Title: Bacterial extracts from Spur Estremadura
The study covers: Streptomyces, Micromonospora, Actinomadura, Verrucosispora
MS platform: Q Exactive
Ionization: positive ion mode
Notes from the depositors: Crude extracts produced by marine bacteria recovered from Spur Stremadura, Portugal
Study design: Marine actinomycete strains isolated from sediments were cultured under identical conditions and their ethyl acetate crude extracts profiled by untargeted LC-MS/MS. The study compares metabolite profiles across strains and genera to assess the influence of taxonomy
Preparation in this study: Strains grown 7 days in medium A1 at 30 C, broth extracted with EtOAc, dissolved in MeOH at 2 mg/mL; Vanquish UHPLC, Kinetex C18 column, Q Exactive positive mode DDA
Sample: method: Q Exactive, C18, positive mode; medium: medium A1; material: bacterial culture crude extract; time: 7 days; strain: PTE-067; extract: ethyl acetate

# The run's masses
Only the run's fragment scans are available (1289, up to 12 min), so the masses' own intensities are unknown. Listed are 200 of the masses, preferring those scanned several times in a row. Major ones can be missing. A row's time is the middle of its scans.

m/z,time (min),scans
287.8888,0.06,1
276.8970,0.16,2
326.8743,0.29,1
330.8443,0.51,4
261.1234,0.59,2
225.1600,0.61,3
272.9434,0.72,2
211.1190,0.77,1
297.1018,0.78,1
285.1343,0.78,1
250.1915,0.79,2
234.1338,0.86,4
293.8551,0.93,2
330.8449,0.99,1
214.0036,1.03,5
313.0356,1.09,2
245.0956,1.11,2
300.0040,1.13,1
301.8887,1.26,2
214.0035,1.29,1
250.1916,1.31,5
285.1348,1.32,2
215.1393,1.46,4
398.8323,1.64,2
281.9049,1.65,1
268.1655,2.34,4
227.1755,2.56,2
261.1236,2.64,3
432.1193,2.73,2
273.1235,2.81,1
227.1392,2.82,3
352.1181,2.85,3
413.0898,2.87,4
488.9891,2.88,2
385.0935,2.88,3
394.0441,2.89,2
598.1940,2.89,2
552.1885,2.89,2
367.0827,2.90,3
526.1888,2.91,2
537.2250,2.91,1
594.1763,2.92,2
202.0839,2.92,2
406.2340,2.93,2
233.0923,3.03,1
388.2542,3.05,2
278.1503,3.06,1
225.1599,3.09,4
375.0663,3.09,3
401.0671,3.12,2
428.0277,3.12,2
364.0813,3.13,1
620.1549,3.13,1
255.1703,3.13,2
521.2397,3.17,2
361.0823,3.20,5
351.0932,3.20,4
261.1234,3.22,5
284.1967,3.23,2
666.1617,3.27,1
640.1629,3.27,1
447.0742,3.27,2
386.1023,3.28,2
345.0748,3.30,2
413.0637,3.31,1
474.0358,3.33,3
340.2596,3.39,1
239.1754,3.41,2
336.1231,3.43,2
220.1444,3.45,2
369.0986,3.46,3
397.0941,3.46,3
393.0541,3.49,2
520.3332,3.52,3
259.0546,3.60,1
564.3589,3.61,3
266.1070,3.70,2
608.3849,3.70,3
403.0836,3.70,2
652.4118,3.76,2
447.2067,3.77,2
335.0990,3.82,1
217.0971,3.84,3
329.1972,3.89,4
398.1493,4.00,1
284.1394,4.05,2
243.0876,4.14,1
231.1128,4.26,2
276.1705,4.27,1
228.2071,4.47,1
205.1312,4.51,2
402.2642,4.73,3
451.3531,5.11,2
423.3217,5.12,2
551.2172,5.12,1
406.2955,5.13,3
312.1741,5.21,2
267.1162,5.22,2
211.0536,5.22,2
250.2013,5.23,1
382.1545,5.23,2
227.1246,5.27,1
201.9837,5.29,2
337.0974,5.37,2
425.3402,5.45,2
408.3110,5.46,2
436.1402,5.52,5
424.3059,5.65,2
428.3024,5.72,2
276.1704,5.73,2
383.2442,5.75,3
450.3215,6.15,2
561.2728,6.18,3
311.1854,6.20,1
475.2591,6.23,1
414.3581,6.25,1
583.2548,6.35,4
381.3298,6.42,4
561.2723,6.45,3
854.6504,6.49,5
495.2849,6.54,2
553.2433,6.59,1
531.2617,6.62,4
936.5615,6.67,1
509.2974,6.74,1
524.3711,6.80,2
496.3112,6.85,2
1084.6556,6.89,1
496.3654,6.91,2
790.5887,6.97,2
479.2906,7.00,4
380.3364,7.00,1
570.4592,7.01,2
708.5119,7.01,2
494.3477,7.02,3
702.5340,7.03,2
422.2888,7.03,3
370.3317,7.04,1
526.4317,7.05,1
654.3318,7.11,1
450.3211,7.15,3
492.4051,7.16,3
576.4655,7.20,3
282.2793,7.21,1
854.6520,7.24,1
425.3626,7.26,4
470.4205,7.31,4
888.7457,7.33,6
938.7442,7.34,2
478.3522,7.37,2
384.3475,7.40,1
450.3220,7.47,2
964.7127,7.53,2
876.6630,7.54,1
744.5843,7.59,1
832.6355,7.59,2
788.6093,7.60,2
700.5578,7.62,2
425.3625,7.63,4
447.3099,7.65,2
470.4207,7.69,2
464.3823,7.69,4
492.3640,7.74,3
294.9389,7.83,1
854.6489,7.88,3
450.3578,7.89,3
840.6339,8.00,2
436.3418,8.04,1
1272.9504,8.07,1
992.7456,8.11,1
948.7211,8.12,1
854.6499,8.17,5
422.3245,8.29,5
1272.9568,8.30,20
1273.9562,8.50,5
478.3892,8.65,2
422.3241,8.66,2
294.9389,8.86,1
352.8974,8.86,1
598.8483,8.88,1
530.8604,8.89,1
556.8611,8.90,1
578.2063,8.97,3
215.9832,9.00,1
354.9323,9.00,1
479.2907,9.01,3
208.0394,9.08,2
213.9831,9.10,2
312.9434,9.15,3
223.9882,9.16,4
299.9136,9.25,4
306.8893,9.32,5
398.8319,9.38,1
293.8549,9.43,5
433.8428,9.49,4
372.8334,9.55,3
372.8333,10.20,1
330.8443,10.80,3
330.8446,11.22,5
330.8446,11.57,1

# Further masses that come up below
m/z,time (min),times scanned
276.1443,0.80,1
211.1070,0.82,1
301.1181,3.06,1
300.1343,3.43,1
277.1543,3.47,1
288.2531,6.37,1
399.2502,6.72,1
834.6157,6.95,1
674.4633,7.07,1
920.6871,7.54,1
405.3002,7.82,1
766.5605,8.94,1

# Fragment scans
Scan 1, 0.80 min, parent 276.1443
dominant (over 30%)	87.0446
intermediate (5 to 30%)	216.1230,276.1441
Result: Likely 2-[bis(2-acetyloxyethyl)amino]ethyl acetate, CC(=O)OCCN(CCOC(C)=O)CCOC(C)=O (C12H21NO6, [M+H]+). (p = 0.76). Likely class: Carboxylic acids and derivatives.
Peak formulas, by exact mass:
- m/z 87.0446 C4H7O2+ from *CCOC(C)=O
- m/z 216.1230 C10H18NO4+ from *CCN(CCOC(C)=O)CCOC(C)=O
- m/z 276.1441 C12H22NO6+ (precursor)
Possible structures for C12H21NO6 [M+H]+ (probability):
- 2-[bis(2-acetyloxyethyl)amino]ethyl acetate, CC(=O)OCCN(CCOC(C)=O)CCOC(C)=O, p=0.76
- other, p=0.24

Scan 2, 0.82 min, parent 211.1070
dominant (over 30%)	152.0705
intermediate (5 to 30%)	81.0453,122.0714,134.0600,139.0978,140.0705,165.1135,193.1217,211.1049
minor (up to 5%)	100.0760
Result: Tentatively CC(=O)NCc1c(CO)cnc(C)c1O (C10H14N2O3, [M+H]+). (p = 0.52).
Peak formulas, by exact mass:
- m/z 81.0453 C4H5N2+
- m/z 100.0760 C5H10NO+
- m/z 134.0600 C8H8NO+ loss of C2H7NO2
- m/z 140.0705 C7H10NO2+ loss of C3H5NO
- m/z 152.0705 C8H10NO2+ loss of C2H5NO
Possible structures for C10H14N2O3 [M+H]+ (probability):
- CC(=O)NCc1c(CO)cnc(C)c1O, p=0.52
- other, p=0.48

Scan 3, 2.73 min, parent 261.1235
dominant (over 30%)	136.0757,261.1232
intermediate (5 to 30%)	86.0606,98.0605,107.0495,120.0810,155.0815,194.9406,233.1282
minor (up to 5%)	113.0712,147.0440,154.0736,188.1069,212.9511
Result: Tentative: cyclo(tyrosyl-prolyl) (C14H16N2O3, [M+H]+), O=C1C(Cc2ccc(O)cc2)N=C(O)C2CCCN12, or a close isomer. Compound class: Organic acids and derivatives / Carboxylic acids and derivatives.
Peak formulas, by exact mass:
- m/z 98.0605 C5H8NO+
- m/z 107.0495 C7H7O+
- m/z 113.0712 C5H9N2O+
- m/z 136.0757 C8H10NO+
- m/z 147.0440 C9H7O2+
- m/z 155.0815 C7H11N2O2+
- m/z 188.1069 C12H14NO+ loss of C2H3NO2
- m/z 233.1282 C13H17N2O2+ loss of CO
- m/z 261.1232 C14H17N2O3+ (precursor)

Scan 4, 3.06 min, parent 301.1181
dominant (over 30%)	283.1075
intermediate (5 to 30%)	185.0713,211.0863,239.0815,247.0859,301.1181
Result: Tentatively 3,4,5-trihydroxy-1-(9H-pyrido[3,4-b]indol-1-yl)pentan-1-one, O=C(CC(O)C(O)CO)c1nccc2c1[nH]c1ccccc12 (C16H16N2O4, [M+H]+). (p = 0.64). Likely class: Harmala alkaloids.
Peak formulas, by exact mass:
- m/z 185.0713 C11H9N2O+
- m/z 211.0863 C13H11N2O+ loss of C3H6O3
- m/z 239.0815 C14H11N2O2+ loss of C2H6O2
- m/z 247.0859 C16H11N2O+ loss of 3 H2O
- m/z 283.1075 C16H15N2O3+ loss of H2O
- m/z 301.1181 C16H17N2O4+ (precursor)
Possible structures for C16H16N2O4 [M+H]+ (probability):
- 3,4,5-trihydroxy-1-(9H-pyrido[3,4-b]indol-1-yl)pentan-1-one, O=C(CC(O)C(O)CO)c1nccc2c1[nH]c1ccccc12, p=0.64
- 3,4,5-trihydroxy-2-(9H-pyrido[3,4-b]indol-1-yl)pentanal, O=CC(c1nccc2c1[nH]c1ccccc12)C(O)C(O)CO, p=0.03
- other, p=0.33

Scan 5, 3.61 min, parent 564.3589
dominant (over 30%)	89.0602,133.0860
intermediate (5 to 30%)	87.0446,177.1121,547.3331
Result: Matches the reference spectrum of dodecaethylene glycol. Formula C24H50O13, ion [M+NH4]+, structure OCCOCCOCCOCCOCCOCCOCCOCCOCCOCCOCCOCCO. Belongs to Organooxygen compounds.
Peak formulas, by exact mass:
- m/z 87.0446 C4H7O2+
- m/z 89.0602 C4H9O2+ from *CCOCCO
- m/z 133.0860 C6H13O3+ from *CCOCCOCCO
- m/z 177.1121 C8H17O4+ from *CCOCCOCCOCCO
- m/z 547.3331 C24H51O13+ loss of NH3

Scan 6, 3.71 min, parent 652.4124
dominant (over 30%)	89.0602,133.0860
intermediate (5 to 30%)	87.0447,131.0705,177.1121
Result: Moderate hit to HO-PEG14-OH, OCCOCCOCCOCCOCCOCCOCCOCCOCCOCCOCCOCCOCCOCCO; C28H58O15 as [M+NH4]+. The formula is firmer than the structure.
Peak formulas, by exact mass:
- m/z 87.0447 C4H7O2+
- m/z 89.0602 C4H9O2+
- m/z 131.0705 C6H11O3+
- m/z 133.0860 C6H13O3+
- m/z 177.1121 C8H17O4+

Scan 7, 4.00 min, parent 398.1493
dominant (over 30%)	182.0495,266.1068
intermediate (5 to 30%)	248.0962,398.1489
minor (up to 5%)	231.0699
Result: Likely 2-Methylthioribosyl-trans-zeatin, CSc1nc(NCC=C(C)CO)c2ncn(C3OC(CO)C(O)C3O)c2n1 (C16H23N5O5S, [M+H]+). (p = 0.71).
Peak formulas, by exact mass:
- m/z 182.0495 C6H8N5S+
- m/z 231.0699 C11H11N4S+
- m/z 266.1068 C11H16N5OS+ from *n1cnc2c(NCC=C(C)CO)nc(SC)nc21
- m/z 398.1489 C16H24N5O5S+ (precursor)
Possible structures for C16H23N5O5S [M+H]+ (probability):
- 2-Methylthioribosyl-trans-zeatin, CSc1nc(NCC=C(C)CO)c2ncn(C3OC(CO)C(O)C3O)c2n1, p=0.71
- other, p=0.29

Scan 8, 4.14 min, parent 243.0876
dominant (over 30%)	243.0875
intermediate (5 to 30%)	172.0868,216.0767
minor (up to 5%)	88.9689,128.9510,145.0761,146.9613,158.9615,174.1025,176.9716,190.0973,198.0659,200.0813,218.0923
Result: [M+H]+ of lumichrome (C12H10N4O2); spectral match. c1c(C)c(C)cc2nc3c(O)nc(O)nc3nc12. Belongs to Organoheterocyclic compounds > Pteridines and derivatives.
Peak formulas, by exact mass:
- m/z 172.0868 C10H10N3+ loss of C2HNO2
- m/z 198.0659 C11H8N3O+ loss of CH3NO
- m/z 200.0813 C11H10N3O+ loss of HNCO
- m/z 216.0767 C11H10N3O2+ loss of HCN
- m/z 243.0875 C12H11N4O2+ (precursor)

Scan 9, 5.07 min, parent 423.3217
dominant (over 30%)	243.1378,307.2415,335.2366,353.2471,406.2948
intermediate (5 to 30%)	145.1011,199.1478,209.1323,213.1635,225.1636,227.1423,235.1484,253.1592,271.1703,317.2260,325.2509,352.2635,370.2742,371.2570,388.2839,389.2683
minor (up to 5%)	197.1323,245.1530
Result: Tentatively CC(CCC(N)=O)C1CCC2C3C(O)CC4CC(O)CCC4(C)C3CC(=O)C12C (C24H39NO4, [M+NH4]+). Much of the strong signal is not assigned to this ion.

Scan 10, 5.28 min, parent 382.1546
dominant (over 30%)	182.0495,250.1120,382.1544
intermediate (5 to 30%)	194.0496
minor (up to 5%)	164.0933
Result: Likely CSc1nc(NCC=C(C)C)c2ncn(C3OC(CO)C(O)C3O)c2n1 (C16H23N5O4S, [M+H]+). (p = 0.77). Likely class: Purine nucleosides.
Peak formulas, by exact mass:
- m/z 164.0933 C7H10N5+
- m/z 182.0495 C6H8N5S+
- m/z 194.0496 C7H8N5S+
- m/z 250.1120 C11H16N5S+ from *n1cnc2c(NCC=C(C)C)nc(SC)nc21
- m/z 382.1544 C16H24N5O4S+ (precursor)
Possible structures for C16H23N5O4S [M+H]+ (probability):
- CSc1nc(NCC=C(C)C)c2ncn(C3OC(CO)C(O)C3O)c2n1, p=0.77
- other, p=0.23

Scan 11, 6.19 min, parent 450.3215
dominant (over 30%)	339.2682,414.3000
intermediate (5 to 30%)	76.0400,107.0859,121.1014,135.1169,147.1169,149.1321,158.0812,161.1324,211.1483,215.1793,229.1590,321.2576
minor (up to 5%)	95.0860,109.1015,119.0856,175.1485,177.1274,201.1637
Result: [M+H]+ of C26H43NO5: Glycoursodeoxycholic acid, CC(CCC(=O)NCC(=O)O)C1CCC2C3C(O)CC4CC(O)CCC4(C)C3CCC12C, or an isomer much like it. (p = 0.98). Likely class: Steroids and steroid derivatives.
Peak formulas, by exact mass:
- m/z 76.0400 C2H6NO2+
- m/z 95.0860 C7H11+
- m/z 107.0859 C8H11+
- m/z 109.1015 C8H13+
- m/z 119.0856 C9H11+
- m/z 121.1014 C9H13+
- m/z 135.1169 C10H15+
- m/z 147.1169 C11H15+
- m/z 149.1321 C11H17+
- m/z 158.0812 C7H12NO3+
- m/z 161.1324 C12H17+
- m/z 175.1485 C13H19+
- m/z 177.1274 C12H17O+
- m/z 201.1637 C15H21+
- m/z 211.1483 C16H19+
- m/z 215.1793 C16H23+
- m/z 229.1590 C16H21O+
- m/z 321.2576 C24H33+
- m/z 339.2682 C24H35O+
- m/z 414.3000 C26H40NO3+ loss of 2 H2O

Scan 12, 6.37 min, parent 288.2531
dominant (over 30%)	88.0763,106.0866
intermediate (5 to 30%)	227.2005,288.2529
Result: [M+H]+ of C16H33NO3: Lauryl diethanolamide, CCCCCCCCCCCC(=O)N(CCO)CCO, or an isomer much like it. (p = 0.99). Likely class: Fatty Acyls.
Peak formulas, by exact mass:
- m/z 88.0763 C4H10NO+
- m/z 106.0866 C4H12NO2+
- m/z 227.2005 C14H27O2+ loss of C2H7NO
- m/z 288.2529 C16H34NO3+ (precursor)
Possible structures for C16H33NO3 [M+H]+ (probability):
- Lauryl diethanolamide, CCCCCCCCCCCC(=O)N(CCO)CCO, p=0.16
- other, p=0.84

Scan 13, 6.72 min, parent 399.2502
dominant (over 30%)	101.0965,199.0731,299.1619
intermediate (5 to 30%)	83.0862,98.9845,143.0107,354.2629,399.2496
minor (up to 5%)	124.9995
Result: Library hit: Tri(butoxyethyl)phosphate; C18H39O7P; [M+H]+; CCCCOCCOP(=O)(OCCOCCCC)OCCOCCCC.
Peak formulas, by exact mass:
- m/z 83.0862 C6H11+
- m/z 98.9845 H4O4P+
- m/z 101.0965 C6H13O+ from *CCOCCCC
- m/z 124.9995 C2H6O4P+
- m/z 143.0107 C2H8O5P+
- m/z 199.0731 C6H16O5P+
- m/z 299.1619 C12H28O6P+ from *OP(=O)(OCCOCCCC)OCCOCCCC
- m/z 399.2496 C18H40O7P+ (precursor)

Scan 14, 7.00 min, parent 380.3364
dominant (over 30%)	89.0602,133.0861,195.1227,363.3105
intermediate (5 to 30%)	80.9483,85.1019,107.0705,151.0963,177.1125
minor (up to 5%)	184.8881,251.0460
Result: [M+NH4]+ of C20H42O5; probably 3,6,9,12-Tetraoxatetracosan-1-ol, CCCCCCCCCCCCOCCOCCOCCOCCO or a near isomer. (p = 0.73). Likely class: Organooxygen compounds.
Peak formulas, by exact mass:
- m/z 85.1019 C6H13+
- m/z 107.0705 C4H11O3+
- m/z 151.0963 C6H15O4+
- m/z 195.1227 C8H19O5+
- m/z 363.3105 C20H43O5+ loss of NH3

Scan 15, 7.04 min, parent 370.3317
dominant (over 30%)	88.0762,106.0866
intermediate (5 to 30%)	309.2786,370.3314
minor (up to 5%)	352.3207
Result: Probably FA 18:1 amide of diethanolamine, C22H43NO3, as [M+H]+. (p = 0.77).
Peak formulas, by exact mass:
- m/z 88.0762 C4H10NO+
- m/z 106.0866 C4H12NO2+
- m/z 309.2786 C20H37O2+ loss of C2H7NO
- m/z 352.3207 C22H42NO2+ loss of H2O
- m/z 370.3314 C22H44NO3+ (precursor)

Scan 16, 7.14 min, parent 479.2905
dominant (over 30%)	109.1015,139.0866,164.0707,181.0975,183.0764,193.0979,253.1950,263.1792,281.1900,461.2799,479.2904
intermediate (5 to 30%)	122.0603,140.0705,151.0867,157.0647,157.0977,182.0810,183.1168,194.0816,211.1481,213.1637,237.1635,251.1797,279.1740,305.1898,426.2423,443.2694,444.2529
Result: Level 3: C29H38N2O4 | [M+H]+ | Ikarugamycin or isomer | [nH]1c(O)c2c(O)c1CCCNC(=O)C=CCC1C(C=CC2=O)CC2C1C=CC1C(CC)C(C)CC12.
Peak formulas, by exact mass:
- m/z 109.1015 C8H13+
- m/z 122.0603 C7H8NO+
- m/z 139.0866 C7H11N2O+
- m/z 140.0705 C7H10NO2+
- m/z 157.0647 C11H9O+
- m/z 157.0977 C7H13N2O2+
- m/z 164.0707 C9H10NO2+
- m/z 181.0975 C9H13N2O2+
- m/z 182.0810 C9H12NO3+
- m/z 183.0764 C8H11N2O3+
- m/z 183.1168 C14H15+
- m/z 193.0979 C10H13N2O2+
- m/z 194.0816 C10H12NO3+
- m/z 211.1481 C16H19+
- m/z 213.1637 C16H21+
- m/z 237.1635 C18H21+
- m/z 253.1950 C19H25+
- m/z 263.1792 C20H23+
- m/z 279.1740 C20H23O+
- m/z 281.1900 C20H25O+
- m/z 305.1898 C22H25O+
- m/z 461.2799 C29H37N2O3+ loss of H2O
- m/z 479.2904 C29H39N2O4+ (precursor)

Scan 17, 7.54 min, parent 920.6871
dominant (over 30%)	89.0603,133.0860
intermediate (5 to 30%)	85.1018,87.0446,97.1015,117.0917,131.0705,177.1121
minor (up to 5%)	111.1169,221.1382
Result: [M+NH4]+ of C46H94O16; a weak lead is CCCCCCCCCCCCCCCCOCCOCCOCCOCCOCCOCCOCCOCCOCCOCCOCCOCCOCCOCCOCCO or something close to it. (p = 0.51). Likely class: Organooxygen compounds.
Peak formulas, by exact mass:
- m/z 85.1018 C6H13+
- m/z 87.0446 C4H7O2+
- m/z 89.0603 C4H9O2+
- m/z 97.1015 C7H13+
- m/z 111.1169 C8H15+
- m/z 117.0917 C6H13O2+
- m/z 131.0705 C6H11O3+
- m/z 133.0860 C6H13O3+
- m/z 177.1121 C8H17O4+
- m/z 221.1382 C10H21O5+
Possible structures for C46H94O16 [M+NH4]+ (probability):
- CCCCCCCCCCCCCCCCOCCOCCOCCOCCOCCOCCOCCOCCOCCOCCOCCOCCOCCOCCOCCO, p=0.37
- other, p=0.63

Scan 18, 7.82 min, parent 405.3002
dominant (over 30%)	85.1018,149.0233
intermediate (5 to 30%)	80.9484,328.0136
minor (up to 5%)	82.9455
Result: [M+H]+ of C25H40O4; a weak lead is 2-O-(6-methylheptyl) 1-O-nonyl benzene-1,2-dicarboxylate, CCCCCCCCCOC(=O)c1ccccc1C(=O)OCCCCCC(C)C or something close to it. (p = 0.52). Likely class: Benzene and substituted derivatives.
Peak formulas, by exact mass:
- m/z 85.1018 C6H13+
- m/z 149.0233 C8H5O3+

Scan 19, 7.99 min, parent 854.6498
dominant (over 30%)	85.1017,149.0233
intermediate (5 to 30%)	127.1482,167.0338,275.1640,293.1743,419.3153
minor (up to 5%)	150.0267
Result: [2M+NH4]+ of C26H42O4; a weak lead is Diisononyl phthalate, CC(C)CCCCCCOC(=O)c1ccccc1C(=O)OCCCCCCC(C)C or something close to it. Another ion of the same compound would help confirm this. (p = 0.67).
Peak formulas, by exact mass:
- m/z 85.1017 C6H13+
- m/z 127.1482 C9H19+
- m/z 149.0233 C8H5O3+
- m/z 167.0338 C8H7O4+
- m/z 275.1640 C17H23O3+
- m/z 293.1743 C17H25O4+
- m/z 419.3153 C26H43O4+

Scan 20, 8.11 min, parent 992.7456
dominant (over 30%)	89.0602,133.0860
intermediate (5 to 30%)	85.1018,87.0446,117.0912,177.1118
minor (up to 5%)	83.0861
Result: [M+NH4]+ of C50H102O17; a weak lead is CCCCCCCCCCCCCCCCCCOCCOCCOCCOCCOCCOCCOCCOCCOCCOCCOCCOCCOCCOCCOCCOCCO or something close to it. (p = 0.52).
Peak formulas, by exact mass:
- m/z 83.0861 C6H11+
- m/z 85.1018 C6H13+
- m/z 87.0446 C4H7O2+
- m/z 89.0602 C4H9O2+
- m/z 117.0912 C6H13O2+
- m/z 133.0860 C6H13O3+
- m/z 177.1118 C8H17O4+

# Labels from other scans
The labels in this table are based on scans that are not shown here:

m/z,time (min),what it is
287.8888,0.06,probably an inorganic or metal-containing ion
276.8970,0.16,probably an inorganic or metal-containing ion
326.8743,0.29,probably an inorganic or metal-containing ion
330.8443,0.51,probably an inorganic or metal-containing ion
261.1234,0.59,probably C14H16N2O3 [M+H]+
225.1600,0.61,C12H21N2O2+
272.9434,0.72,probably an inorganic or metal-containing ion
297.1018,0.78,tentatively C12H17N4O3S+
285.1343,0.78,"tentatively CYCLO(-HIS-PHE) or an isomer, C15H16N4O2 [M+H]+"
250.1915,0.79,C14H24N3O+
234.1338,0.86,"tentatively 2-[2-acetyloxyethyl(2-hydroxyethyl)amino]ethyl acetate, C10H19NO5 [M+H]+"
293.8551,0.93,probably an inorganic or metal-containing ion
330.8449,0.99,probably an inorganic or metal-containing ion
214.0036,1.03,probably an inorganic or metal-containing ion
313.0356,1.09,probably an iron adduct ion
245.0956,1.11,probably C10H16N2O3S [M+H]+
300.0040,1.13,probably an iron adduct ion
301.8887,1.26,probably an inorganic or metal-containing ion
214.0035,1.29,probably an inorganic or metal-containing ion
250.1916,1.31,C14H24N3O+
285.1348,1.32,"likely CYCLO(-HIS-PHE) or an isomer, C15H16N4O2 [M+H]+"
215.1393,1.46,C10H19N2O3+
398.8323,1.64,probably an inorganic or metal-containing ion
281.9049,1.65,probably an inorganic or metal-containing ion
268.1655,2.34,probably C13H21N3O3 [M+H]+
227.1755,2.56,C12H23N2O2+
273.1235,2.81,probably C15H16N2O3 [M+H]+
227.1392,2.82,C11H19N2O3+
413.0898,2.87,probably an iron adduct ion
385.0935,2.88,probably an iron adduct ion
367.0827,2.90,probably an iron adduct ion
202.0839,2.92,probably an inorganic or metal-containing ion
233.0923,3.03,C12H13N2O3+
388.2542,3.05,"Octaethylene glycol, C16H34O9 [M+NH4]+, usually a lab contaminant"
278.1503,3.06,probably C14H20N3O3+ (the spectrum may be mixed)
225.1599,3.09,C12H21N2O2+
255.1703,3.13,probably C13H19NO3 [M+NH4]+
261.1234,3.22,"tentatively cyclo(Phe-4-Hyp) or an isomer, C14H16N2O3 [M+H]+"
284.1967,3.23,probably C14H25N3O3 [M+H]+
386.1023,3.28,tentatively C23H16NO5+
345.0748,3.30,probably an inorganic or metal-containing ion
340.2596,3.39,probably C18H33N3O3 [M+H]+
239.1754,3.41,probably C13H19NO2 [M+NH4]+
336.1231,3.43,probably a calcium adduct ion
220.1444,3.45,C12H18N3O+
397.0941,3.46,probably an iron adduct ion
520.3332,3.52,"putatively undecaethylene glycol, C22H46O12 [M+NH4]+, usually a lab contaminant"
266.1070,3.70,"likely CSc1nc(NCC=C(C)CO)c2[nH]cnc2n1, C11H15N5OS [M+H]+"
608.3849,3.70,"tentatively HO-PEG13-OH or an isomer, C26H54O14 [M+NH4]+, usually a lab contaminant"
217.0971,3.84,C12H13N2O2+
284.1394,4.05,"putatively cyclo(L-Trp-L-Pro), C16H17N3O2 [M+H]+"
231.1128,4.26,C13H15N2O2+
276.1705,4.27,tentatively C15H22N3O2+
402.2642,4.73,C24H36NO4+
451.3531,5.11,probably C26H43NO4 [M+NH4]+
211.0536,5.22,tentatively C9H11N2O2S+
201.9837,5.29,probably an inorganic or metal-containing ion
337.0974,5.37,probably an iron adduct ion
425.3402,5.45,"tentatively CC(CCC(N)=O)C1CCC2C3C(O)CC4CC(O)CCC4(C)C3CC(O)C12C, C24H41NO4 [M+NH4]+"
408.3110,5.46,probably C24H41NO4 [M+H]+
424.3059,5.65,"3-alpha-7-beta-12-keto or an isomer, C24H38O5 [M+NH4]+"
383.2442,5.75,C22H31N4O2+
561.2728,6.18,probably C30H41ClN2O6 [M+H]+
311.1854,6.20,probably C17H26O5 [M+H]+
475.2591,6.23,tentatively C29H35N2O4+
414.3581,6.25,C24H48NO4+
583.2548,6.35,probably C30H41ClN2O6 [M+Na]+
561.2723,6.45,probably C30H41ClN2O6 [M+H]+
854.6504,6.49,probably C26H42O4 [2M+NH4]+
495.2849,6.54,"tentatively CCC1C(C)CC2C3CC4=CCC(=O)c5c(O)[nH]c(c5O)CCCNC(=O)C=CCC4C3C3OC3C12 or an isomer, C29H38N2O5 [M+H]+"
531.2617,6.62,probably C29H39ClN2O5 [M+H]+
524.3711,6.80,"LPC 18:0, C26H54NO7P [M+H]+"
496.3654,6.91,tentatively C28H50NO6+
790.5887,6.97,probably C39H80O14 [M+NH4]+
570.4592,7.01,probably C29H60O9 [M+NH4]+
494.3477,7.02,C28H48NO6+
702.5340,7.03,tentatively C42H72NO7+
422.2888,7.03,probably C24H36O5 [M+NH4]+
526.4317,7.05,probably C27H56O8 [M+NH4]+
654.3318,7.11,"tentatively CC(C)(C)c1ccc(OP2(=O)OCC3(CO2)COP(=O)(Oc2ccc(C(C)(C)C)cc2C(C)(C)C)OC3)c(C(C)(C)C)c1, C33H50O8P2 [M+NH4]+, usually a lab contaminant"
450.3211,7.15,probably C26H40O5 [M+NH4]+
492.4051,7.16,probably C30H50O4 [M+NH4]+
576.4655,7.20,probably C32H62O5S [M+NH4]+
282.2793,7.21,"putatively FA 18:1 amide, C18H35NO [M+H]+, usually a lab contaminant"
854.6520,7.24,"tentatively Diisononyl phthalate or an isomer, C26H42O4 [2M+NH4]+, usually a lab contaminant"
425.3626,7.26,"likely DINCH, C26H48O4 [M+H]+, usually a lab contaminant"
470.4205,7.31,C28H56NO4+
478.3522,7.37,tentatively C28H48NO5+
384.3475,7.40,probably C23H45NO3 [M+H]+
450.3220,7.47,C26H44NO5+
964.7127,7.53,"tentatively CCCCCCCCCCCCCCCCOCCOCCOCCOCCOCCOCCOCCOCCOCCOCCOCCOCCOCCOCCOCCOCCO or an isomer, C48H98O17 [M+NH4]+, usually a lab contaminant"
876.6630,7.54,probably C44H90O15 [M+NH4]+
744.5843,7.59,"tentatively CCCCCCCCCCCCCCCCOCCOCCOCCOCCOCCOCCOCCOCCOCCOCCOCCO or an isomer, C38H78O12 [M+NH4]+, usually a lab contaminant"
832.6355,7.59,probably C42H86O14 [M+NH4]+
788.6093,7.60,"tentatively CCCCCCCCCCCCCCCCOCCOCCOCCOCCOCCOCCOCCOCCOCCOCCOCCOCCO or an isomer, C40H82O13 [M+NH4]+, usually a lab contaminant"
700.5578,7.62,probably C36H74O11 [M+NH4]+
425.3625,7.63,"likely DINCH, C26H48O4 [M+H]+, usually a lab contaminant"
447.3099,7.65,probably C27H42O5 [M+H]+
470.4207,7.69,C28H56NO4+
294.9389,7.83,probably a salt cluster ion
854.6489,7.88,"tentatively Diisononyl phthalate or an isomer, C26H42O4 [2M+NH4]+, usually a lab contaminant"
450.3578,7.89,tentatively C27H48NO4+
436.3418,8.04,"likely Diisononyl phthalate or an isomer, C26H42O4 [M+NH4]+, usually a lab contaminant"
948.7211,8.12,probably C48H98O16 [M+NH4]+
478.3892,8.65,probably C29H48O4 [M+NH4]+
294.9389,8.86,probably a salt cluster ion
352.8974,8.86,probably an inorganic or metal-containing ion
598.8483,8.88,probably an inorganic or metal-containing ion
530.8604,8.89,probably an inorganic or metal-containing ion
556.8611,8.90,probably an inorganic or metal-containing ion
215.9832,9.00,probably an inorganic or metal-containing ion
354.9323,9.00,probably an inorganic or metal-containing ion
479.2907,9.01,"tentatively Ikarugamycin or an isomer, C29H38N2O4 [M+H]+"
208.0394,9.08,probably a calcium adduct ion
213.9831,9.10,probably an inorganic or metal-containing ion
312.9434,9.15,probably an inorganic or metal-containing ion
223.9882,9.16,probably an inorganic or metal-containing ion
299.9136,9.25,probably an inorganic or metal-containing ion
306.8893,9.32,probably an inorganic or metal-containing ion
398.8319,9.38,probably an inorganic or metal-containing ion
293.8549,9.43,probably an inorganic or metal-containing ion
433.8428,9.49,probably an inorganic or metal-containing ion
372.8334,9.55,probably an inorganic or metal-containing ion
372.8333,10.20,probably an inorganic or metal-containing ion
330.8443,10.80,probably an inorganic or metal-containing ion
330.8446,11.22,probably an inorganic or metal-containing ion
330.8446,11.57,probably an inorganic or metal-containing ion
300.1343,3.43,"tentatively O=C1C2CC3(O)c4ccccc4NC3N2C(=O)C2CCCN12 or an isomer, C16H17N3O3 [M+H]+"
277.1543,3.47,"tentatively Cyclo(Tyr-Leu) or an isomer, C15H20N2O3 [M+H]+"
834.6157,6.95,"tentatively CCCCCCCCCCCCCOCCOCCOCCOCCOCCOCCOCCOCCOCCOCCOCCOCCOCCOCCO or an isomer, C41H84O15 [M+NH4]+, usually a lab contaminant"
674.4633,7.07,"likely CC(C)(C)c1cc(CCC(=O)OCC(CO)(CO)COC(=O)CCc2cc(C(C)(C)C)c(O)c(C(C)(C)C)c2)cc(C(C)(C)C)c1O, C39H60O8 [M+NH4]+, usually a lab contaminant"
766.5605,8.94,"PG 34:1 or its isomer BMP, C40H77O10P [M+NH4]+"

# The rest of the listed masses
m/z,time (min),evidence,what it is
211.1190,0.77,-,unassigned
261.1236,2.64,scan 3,"tentatively cyclo(tyrosyl-prolyl) or an isomer, C14H16N2O3 [M+H]+"
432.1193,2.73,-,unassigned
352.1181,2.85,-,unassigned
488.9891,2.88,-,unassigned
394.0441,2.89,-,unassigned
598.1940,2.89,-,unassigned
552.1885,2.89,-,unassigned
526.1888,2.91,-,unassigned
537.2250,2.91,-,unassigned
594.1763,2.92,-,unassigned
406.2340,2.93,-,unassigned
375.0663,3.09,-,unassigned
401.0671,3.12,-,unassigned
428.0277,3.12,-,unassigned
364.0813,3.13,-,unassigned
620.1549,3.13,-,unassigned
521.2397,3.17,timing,probably [2M+H]+ of the molecule that gives 261.1234 (tentatively cyclo(Phe-4-Hyp) or an isomer)
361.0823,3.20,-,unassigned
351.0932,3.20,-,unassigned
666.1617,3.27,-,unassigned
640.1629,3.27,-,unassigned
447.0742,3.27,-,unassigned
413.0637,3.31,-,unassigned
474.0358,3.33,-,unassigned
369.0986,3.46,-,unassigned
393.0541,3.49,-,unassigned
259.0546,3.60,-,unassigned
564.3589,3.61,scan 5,"putatively dodecaethylene glycol, C24H50O13 [M+NH4]+, usually a lab contaminant"
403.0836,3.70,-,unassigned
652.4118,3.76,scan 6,"tentatively HO-PEG14-OH or an isomer, C28H58O15 [M+NH4]+, usually a lab contaminant"
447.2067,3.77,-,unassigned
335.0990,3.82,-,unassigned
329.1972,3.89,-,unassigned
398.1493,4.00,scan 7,"likely 2-Methylthioribosyl-trans-zeatin, C16H23N5O5S [M+H]+"
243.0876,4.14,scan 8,"putatively lumichrome, C12H10N4O2 [M+H]+"
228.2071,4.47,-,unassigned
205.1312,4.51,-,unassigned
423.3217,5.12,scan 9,"tentatively CC(CCC(N)=O)C1CCC2C3C(O)CC4CC(O)CCC4(C)C3CC(=O)C12C, C24H39NO4 [M+NH4]+ (the spectrum may be mixed)"
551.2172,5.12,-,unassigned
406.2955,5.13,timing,probably [M+H]+ of the molecule that gives 423.3217 (C24H39NO4)
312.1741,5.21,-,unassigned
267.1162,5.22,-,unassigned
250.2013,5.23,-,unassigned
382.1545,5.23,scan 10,"likely CSc1nc(NCC=C(C)C)c2ncn(C3OC(CO)C(O)C3O)c2n1, C16H23N5O4S [M+H]+"
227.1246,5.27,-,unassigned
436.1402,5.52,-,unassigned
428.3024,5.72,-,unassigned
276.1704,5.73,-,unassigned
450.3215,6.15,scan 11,"Glycoursodeoxycholic acid or an isomer, C26H43NO5 [M+H]+"
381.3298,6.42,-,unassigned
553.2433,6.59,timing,probably [M+Na]+ of the molecule that gives 531.2617 (C29H39ClN2O5)
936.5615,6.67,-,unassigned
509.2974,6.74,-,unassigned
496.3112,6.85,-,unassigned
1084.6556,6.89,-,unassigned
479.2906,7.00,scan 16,"tentatively Ikarugamycin or an isomer, C29H38N2O4 [M+H]+"
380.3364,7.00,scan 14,"likely 3,6,9,12-Tetraoxatetracosan-1-ol or an isomer, C20H42O5 [M+NH4]+, usually a lab contaminant"
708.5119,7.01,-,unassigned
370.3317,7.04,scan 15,"likely FA 18:1 amide of diethanolamine, C22H43NO3 [M+H]+, usually a lab contaminant"
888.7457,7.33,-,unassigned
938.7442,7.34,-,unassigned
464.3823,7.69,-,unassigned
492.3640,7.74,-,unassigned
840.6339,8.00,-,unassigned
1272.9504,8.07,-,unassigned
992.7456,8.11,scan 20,"tentatively CCCCCCCCCCCCCCCCCCOCCOCCOCCOCCOCCOCCOCCOCCOCCOCCOCCOCCOCCOCCOCCOCCO or an isomer, C50H102O17 [M+NH4]+, usually a lab contaminant"
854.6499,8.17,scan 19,"tentatively Diisononyl phthalate or an isomer, C26H42O4 [2M+NH4]+, usually a lab contaminant"
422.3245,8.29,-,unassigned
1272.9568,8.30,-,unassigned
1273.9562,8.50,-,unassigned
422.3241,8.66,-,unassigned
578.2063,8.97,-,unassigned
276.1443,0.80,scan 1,"likely 2-[bis(2-acetyloxyethyl)amino]ethyl acetate, C12H21NO6 [M+H]+, usually a lab contaminant"
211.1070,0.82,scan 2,"tentatively CC(=O)NCc1c(CO)cnc(C)c1O, C10H14N2O3 [M+H]+"
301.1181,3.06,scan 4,"tentatively 3,4,5-trihydroxy-1-(9H-pyrido[3,4-b]indol-1-yl)pentan-1-one, C16H16N2O4 [M+H]+"
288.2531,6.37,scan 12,"Lauryl diethanolamide or an isomer, C16H33NO3 [M+H]+, usually a lab contaminant"
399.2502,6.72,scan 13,"putatively Tri(butoxyethyl)phosphate, C18H39O7P [M+H]+, usually a lab contaminant"
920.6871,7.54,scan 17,"tentatively CCCCCCCCCCCCCCCCOCCOCCOCCOCCOCCOCCOCCOCCOCCOCCOCCOCCOCCOCCOCCO or an isomer, C46H94O16 [M+NH4]+, usually a lab contaminant"
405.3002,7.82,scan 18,"tentatively 2-O-(6-methylheptyl) 1-O-nonyl benzene-1,2-dicarboxylate or an isomer, C25H40O4 [M+H]+, usually a lab contaminant"

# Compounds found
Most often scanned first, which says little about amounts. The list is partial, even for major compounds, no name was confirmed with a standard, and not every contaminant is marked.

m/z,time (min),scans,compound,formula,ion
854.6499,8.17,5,"tentatively Diisononyl phthalate or an isomer, usually a lab contaminant",C26H42O4,[2M+NH4]+
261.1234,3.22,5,tentatively cyclo(Phe-4-Hyp) or an isomer,C14H16N2O3,[M+H]+
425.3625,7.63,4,"likely DINCH, usually a lab contaminant",C26H48O4,[M+H]+
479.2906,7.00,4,tentatively Ikarugamycin or an isomer,C29H38N2O4,[M+H]+
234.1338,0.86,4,tentatively 2-[2-acetyloxyethyl(2-hydroxyethyl)amino]ethyl acetate,C10H19NO5,[M+H]+
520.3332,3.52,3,"putatively undecaethylene glycol, usually a lab contaminant",C22H46O12,[M+NH4]+
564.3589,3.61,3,"putatively dodecaethylene glycol, usually a lab contaminant",C24H50O13,[M+NH4]+
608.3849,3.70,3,"tentatively HO-PEG13-OH or an isomer, usually a lab contaminant",C26H54O14,[M+NH4]+
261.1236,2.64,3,tentatively cyclo(tyrosyl-prolyl) or an isomer,C14H16N2O3,[M+H]+
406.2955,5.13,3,tentatively CC(CCC(N)=O)C1CCC2C3C(O)CC4CC(O)CCC4(C)C3CC(=O)C12C (the spectrum may be mixed),C24H39NO4,probably [M+H]+
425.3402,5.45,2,tentatively CC(CCC(N)=O)C1CCC2C3C(O)CC4CC(O)CCC4(C)C3CC(O)C12C,C24H41NO4,[M+NH4]+
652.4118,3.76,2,"tentatively HO-PEG14-OH or an isomer, usually a lab contaminant",C28H58O15,[M+NH4]+
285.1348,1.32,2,likely CYCLO(-HIS-PHE) or an isomer,C15H16N4O2,[M+H]+
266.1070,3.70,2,likely CSc1nc(NCC=C(C)CO)c2[nH]cnc2n1,C11H15N5OS,[M+H]+
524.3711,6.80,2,LPC 18:0,C26H54NO7P,[M+H]+
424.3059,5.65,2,3-alpha-7-beta-12-keto or an isomer,C24H38O5,[M+NH4]+
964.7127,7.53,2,"tentatively CCCCCCCCCCCCCCCCOCCOCCOCCOCCOCCOCCOCCOCCOCCOCCOCCOCCOCCOCCOCCOCCO or an isomer, usually a lab contaminant",C48H98O17,[M+NH4]+
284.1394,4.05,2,putatively cyclo(L-Trp-L-Pro),C16H17N3O2,[M+H]+
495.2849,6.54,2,tentatively CCC1C(C)CC2C3CC4=CCC(=O)c5c(O)[nH]c(c5O)CCCNC(=O)C=CCC4C3C3OC3C12 or an isomer,C29H38N2O5,[M+H]+
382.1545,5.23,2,likely CSc1nc(NCC=C(C)C)c2ncn(C3OC(CO)C(O)C3O)c2n1,C16H23N5O4S,[M+H]+
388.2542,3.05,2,"Octaethylene glycol, usually a lab contaminant",C16H34O9,[M+NH4]+
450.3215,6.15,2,Glycoursodeoxycholic acid or an isomer,C26H43NO5,[M+H]+
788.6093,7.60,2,"tentatively CCCCCCCCCCCCCCCCOCCOCCOCCOCCOCCOCCOCCOCCOCCOCCOCCOCCO or an isomer, usually a lab contaminant",C40H82O13,[M+NH4]+
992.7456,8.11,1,"tentatively CCCCCCCCCCCCCCCCCCOCCOCCOCCOCCOCCOCCOCCOCCOCCOCCOCCOCCOCCOCCOCCOCCO or an isomer, usually a lab contaminant",C50H102O17,[M+NH4]+
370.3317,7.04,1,"likely FA 18:1 amide of diethanolamine, usually a lab contaminant",C22H43NO3,[M+H]+
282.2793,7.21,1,"putatively FA 18:1 amide, usually a lab contaminant",C18H35NO,[M+H]+
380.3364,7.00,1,"likely 3,6,9,12-Tetraoxatetracosan-1-ol or an isomer, usually a lab contaminant",C20H42O5,[M+NH4]+
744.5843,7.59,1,"tentatively CCCCCCCCCCCCCCCCOCCOCCOCCOCCOCCOCCOCCOCCOCCOCCOCCO or an isomer, usually a lab contaminant",C38H78O12,[M+NH4]+
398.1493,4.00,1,likely 2-Methylthioribosyl-trans-zeatin,C16H23N5O5S,[M+H]+
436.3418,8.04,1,"likely Diisononyl phthalate or an isomer, usually a lab contaminant",C26H42O4,[M+NH4]+
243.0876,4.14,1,putatively lumichrome,C12H10N4O2,[M+H]+
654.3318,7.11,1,"tentatively CC(C)(C)c1ccc(OP2(=O)OCC3(CO2)COP(=O)(Oc2ccc(C(C)(C)C)cc2C(C)(C)C)OC3)c(C(C)(C)C)c1, usually a lab contaminant",C33H50O8P2,[M+NH4]+
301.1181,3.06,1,"tentatively 3,4,5-trihydroxy-1-(9H-pyrido[3,4-b]indol-1-yl)pentan-1-one",C16H16N2O4,[M+H]+
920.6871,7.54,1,"tentatively CCCCCCCCCCCCCCCCOCCOCCOCCOCCOCCOCCOCCOCCOCCOCCOCCOCCOCCOCCOCCO or an isomer, usually a lab contaminant",C46H94O16,[M+NH4]+
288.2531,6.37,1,"Lauryl diethanolamide or an isomer, usually a lab contaminant",C16H33NO3,[M+H]+
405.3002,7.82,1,"tentatively 2-O-(6-methylheptyl) 1-O-nonyl benzene-1,2-dicarboxylate or an isomer, usually a lab contaminant",C25H40O4,[M+H]+
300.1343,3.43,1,tentatively O=C1C2CC3(O)c4ccccc4NC3N2C(=O)C2CCCN12 or an isomer,C16H17N3O3,[M+H]+
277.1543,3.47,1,tentatively Cyclo(Tyr-Leu) or an isomer,C15H20N2O3,[M+H]+
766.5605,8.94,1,PG 34:1 or its isomer BMP,C40H77O10P,[M+NH4]+
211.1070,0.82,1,tentatively CC(=O)NCc1c(CO)cnc(C)c1O,C10H14N2O3,[M+H]+
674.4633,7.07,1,"likely CC(C)(C)c1cc(CCC(=O)OCC(CO)(CO)COC(=O)CCc2cc(C(C)(C)C)c(O)c(C(C)(C)C)c2)cc(C(C)(C)C)c1O, usually a lab contaminant",C39H60O8,[M+NH4]+
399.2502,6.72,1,"putatively Tri(butoxyethyl)phosphate, usually a lab contaminant",C18H39O7P,[M+H]+
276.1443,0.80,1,"likely 2-[bis(2-acetyloxyethyl)amino]ethyl acetate, usually a lab contaminant",C12H21NO6,[M+H]+
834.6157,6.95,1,"tentatively CCCCCCCCCCCCCOCCOCCOCCOCCOCCOCCOCCOCCOCCOCCOCCOCCOCCOCCO or an isomer, usually a lab contaminant",C41H84O15,[M+NH4]+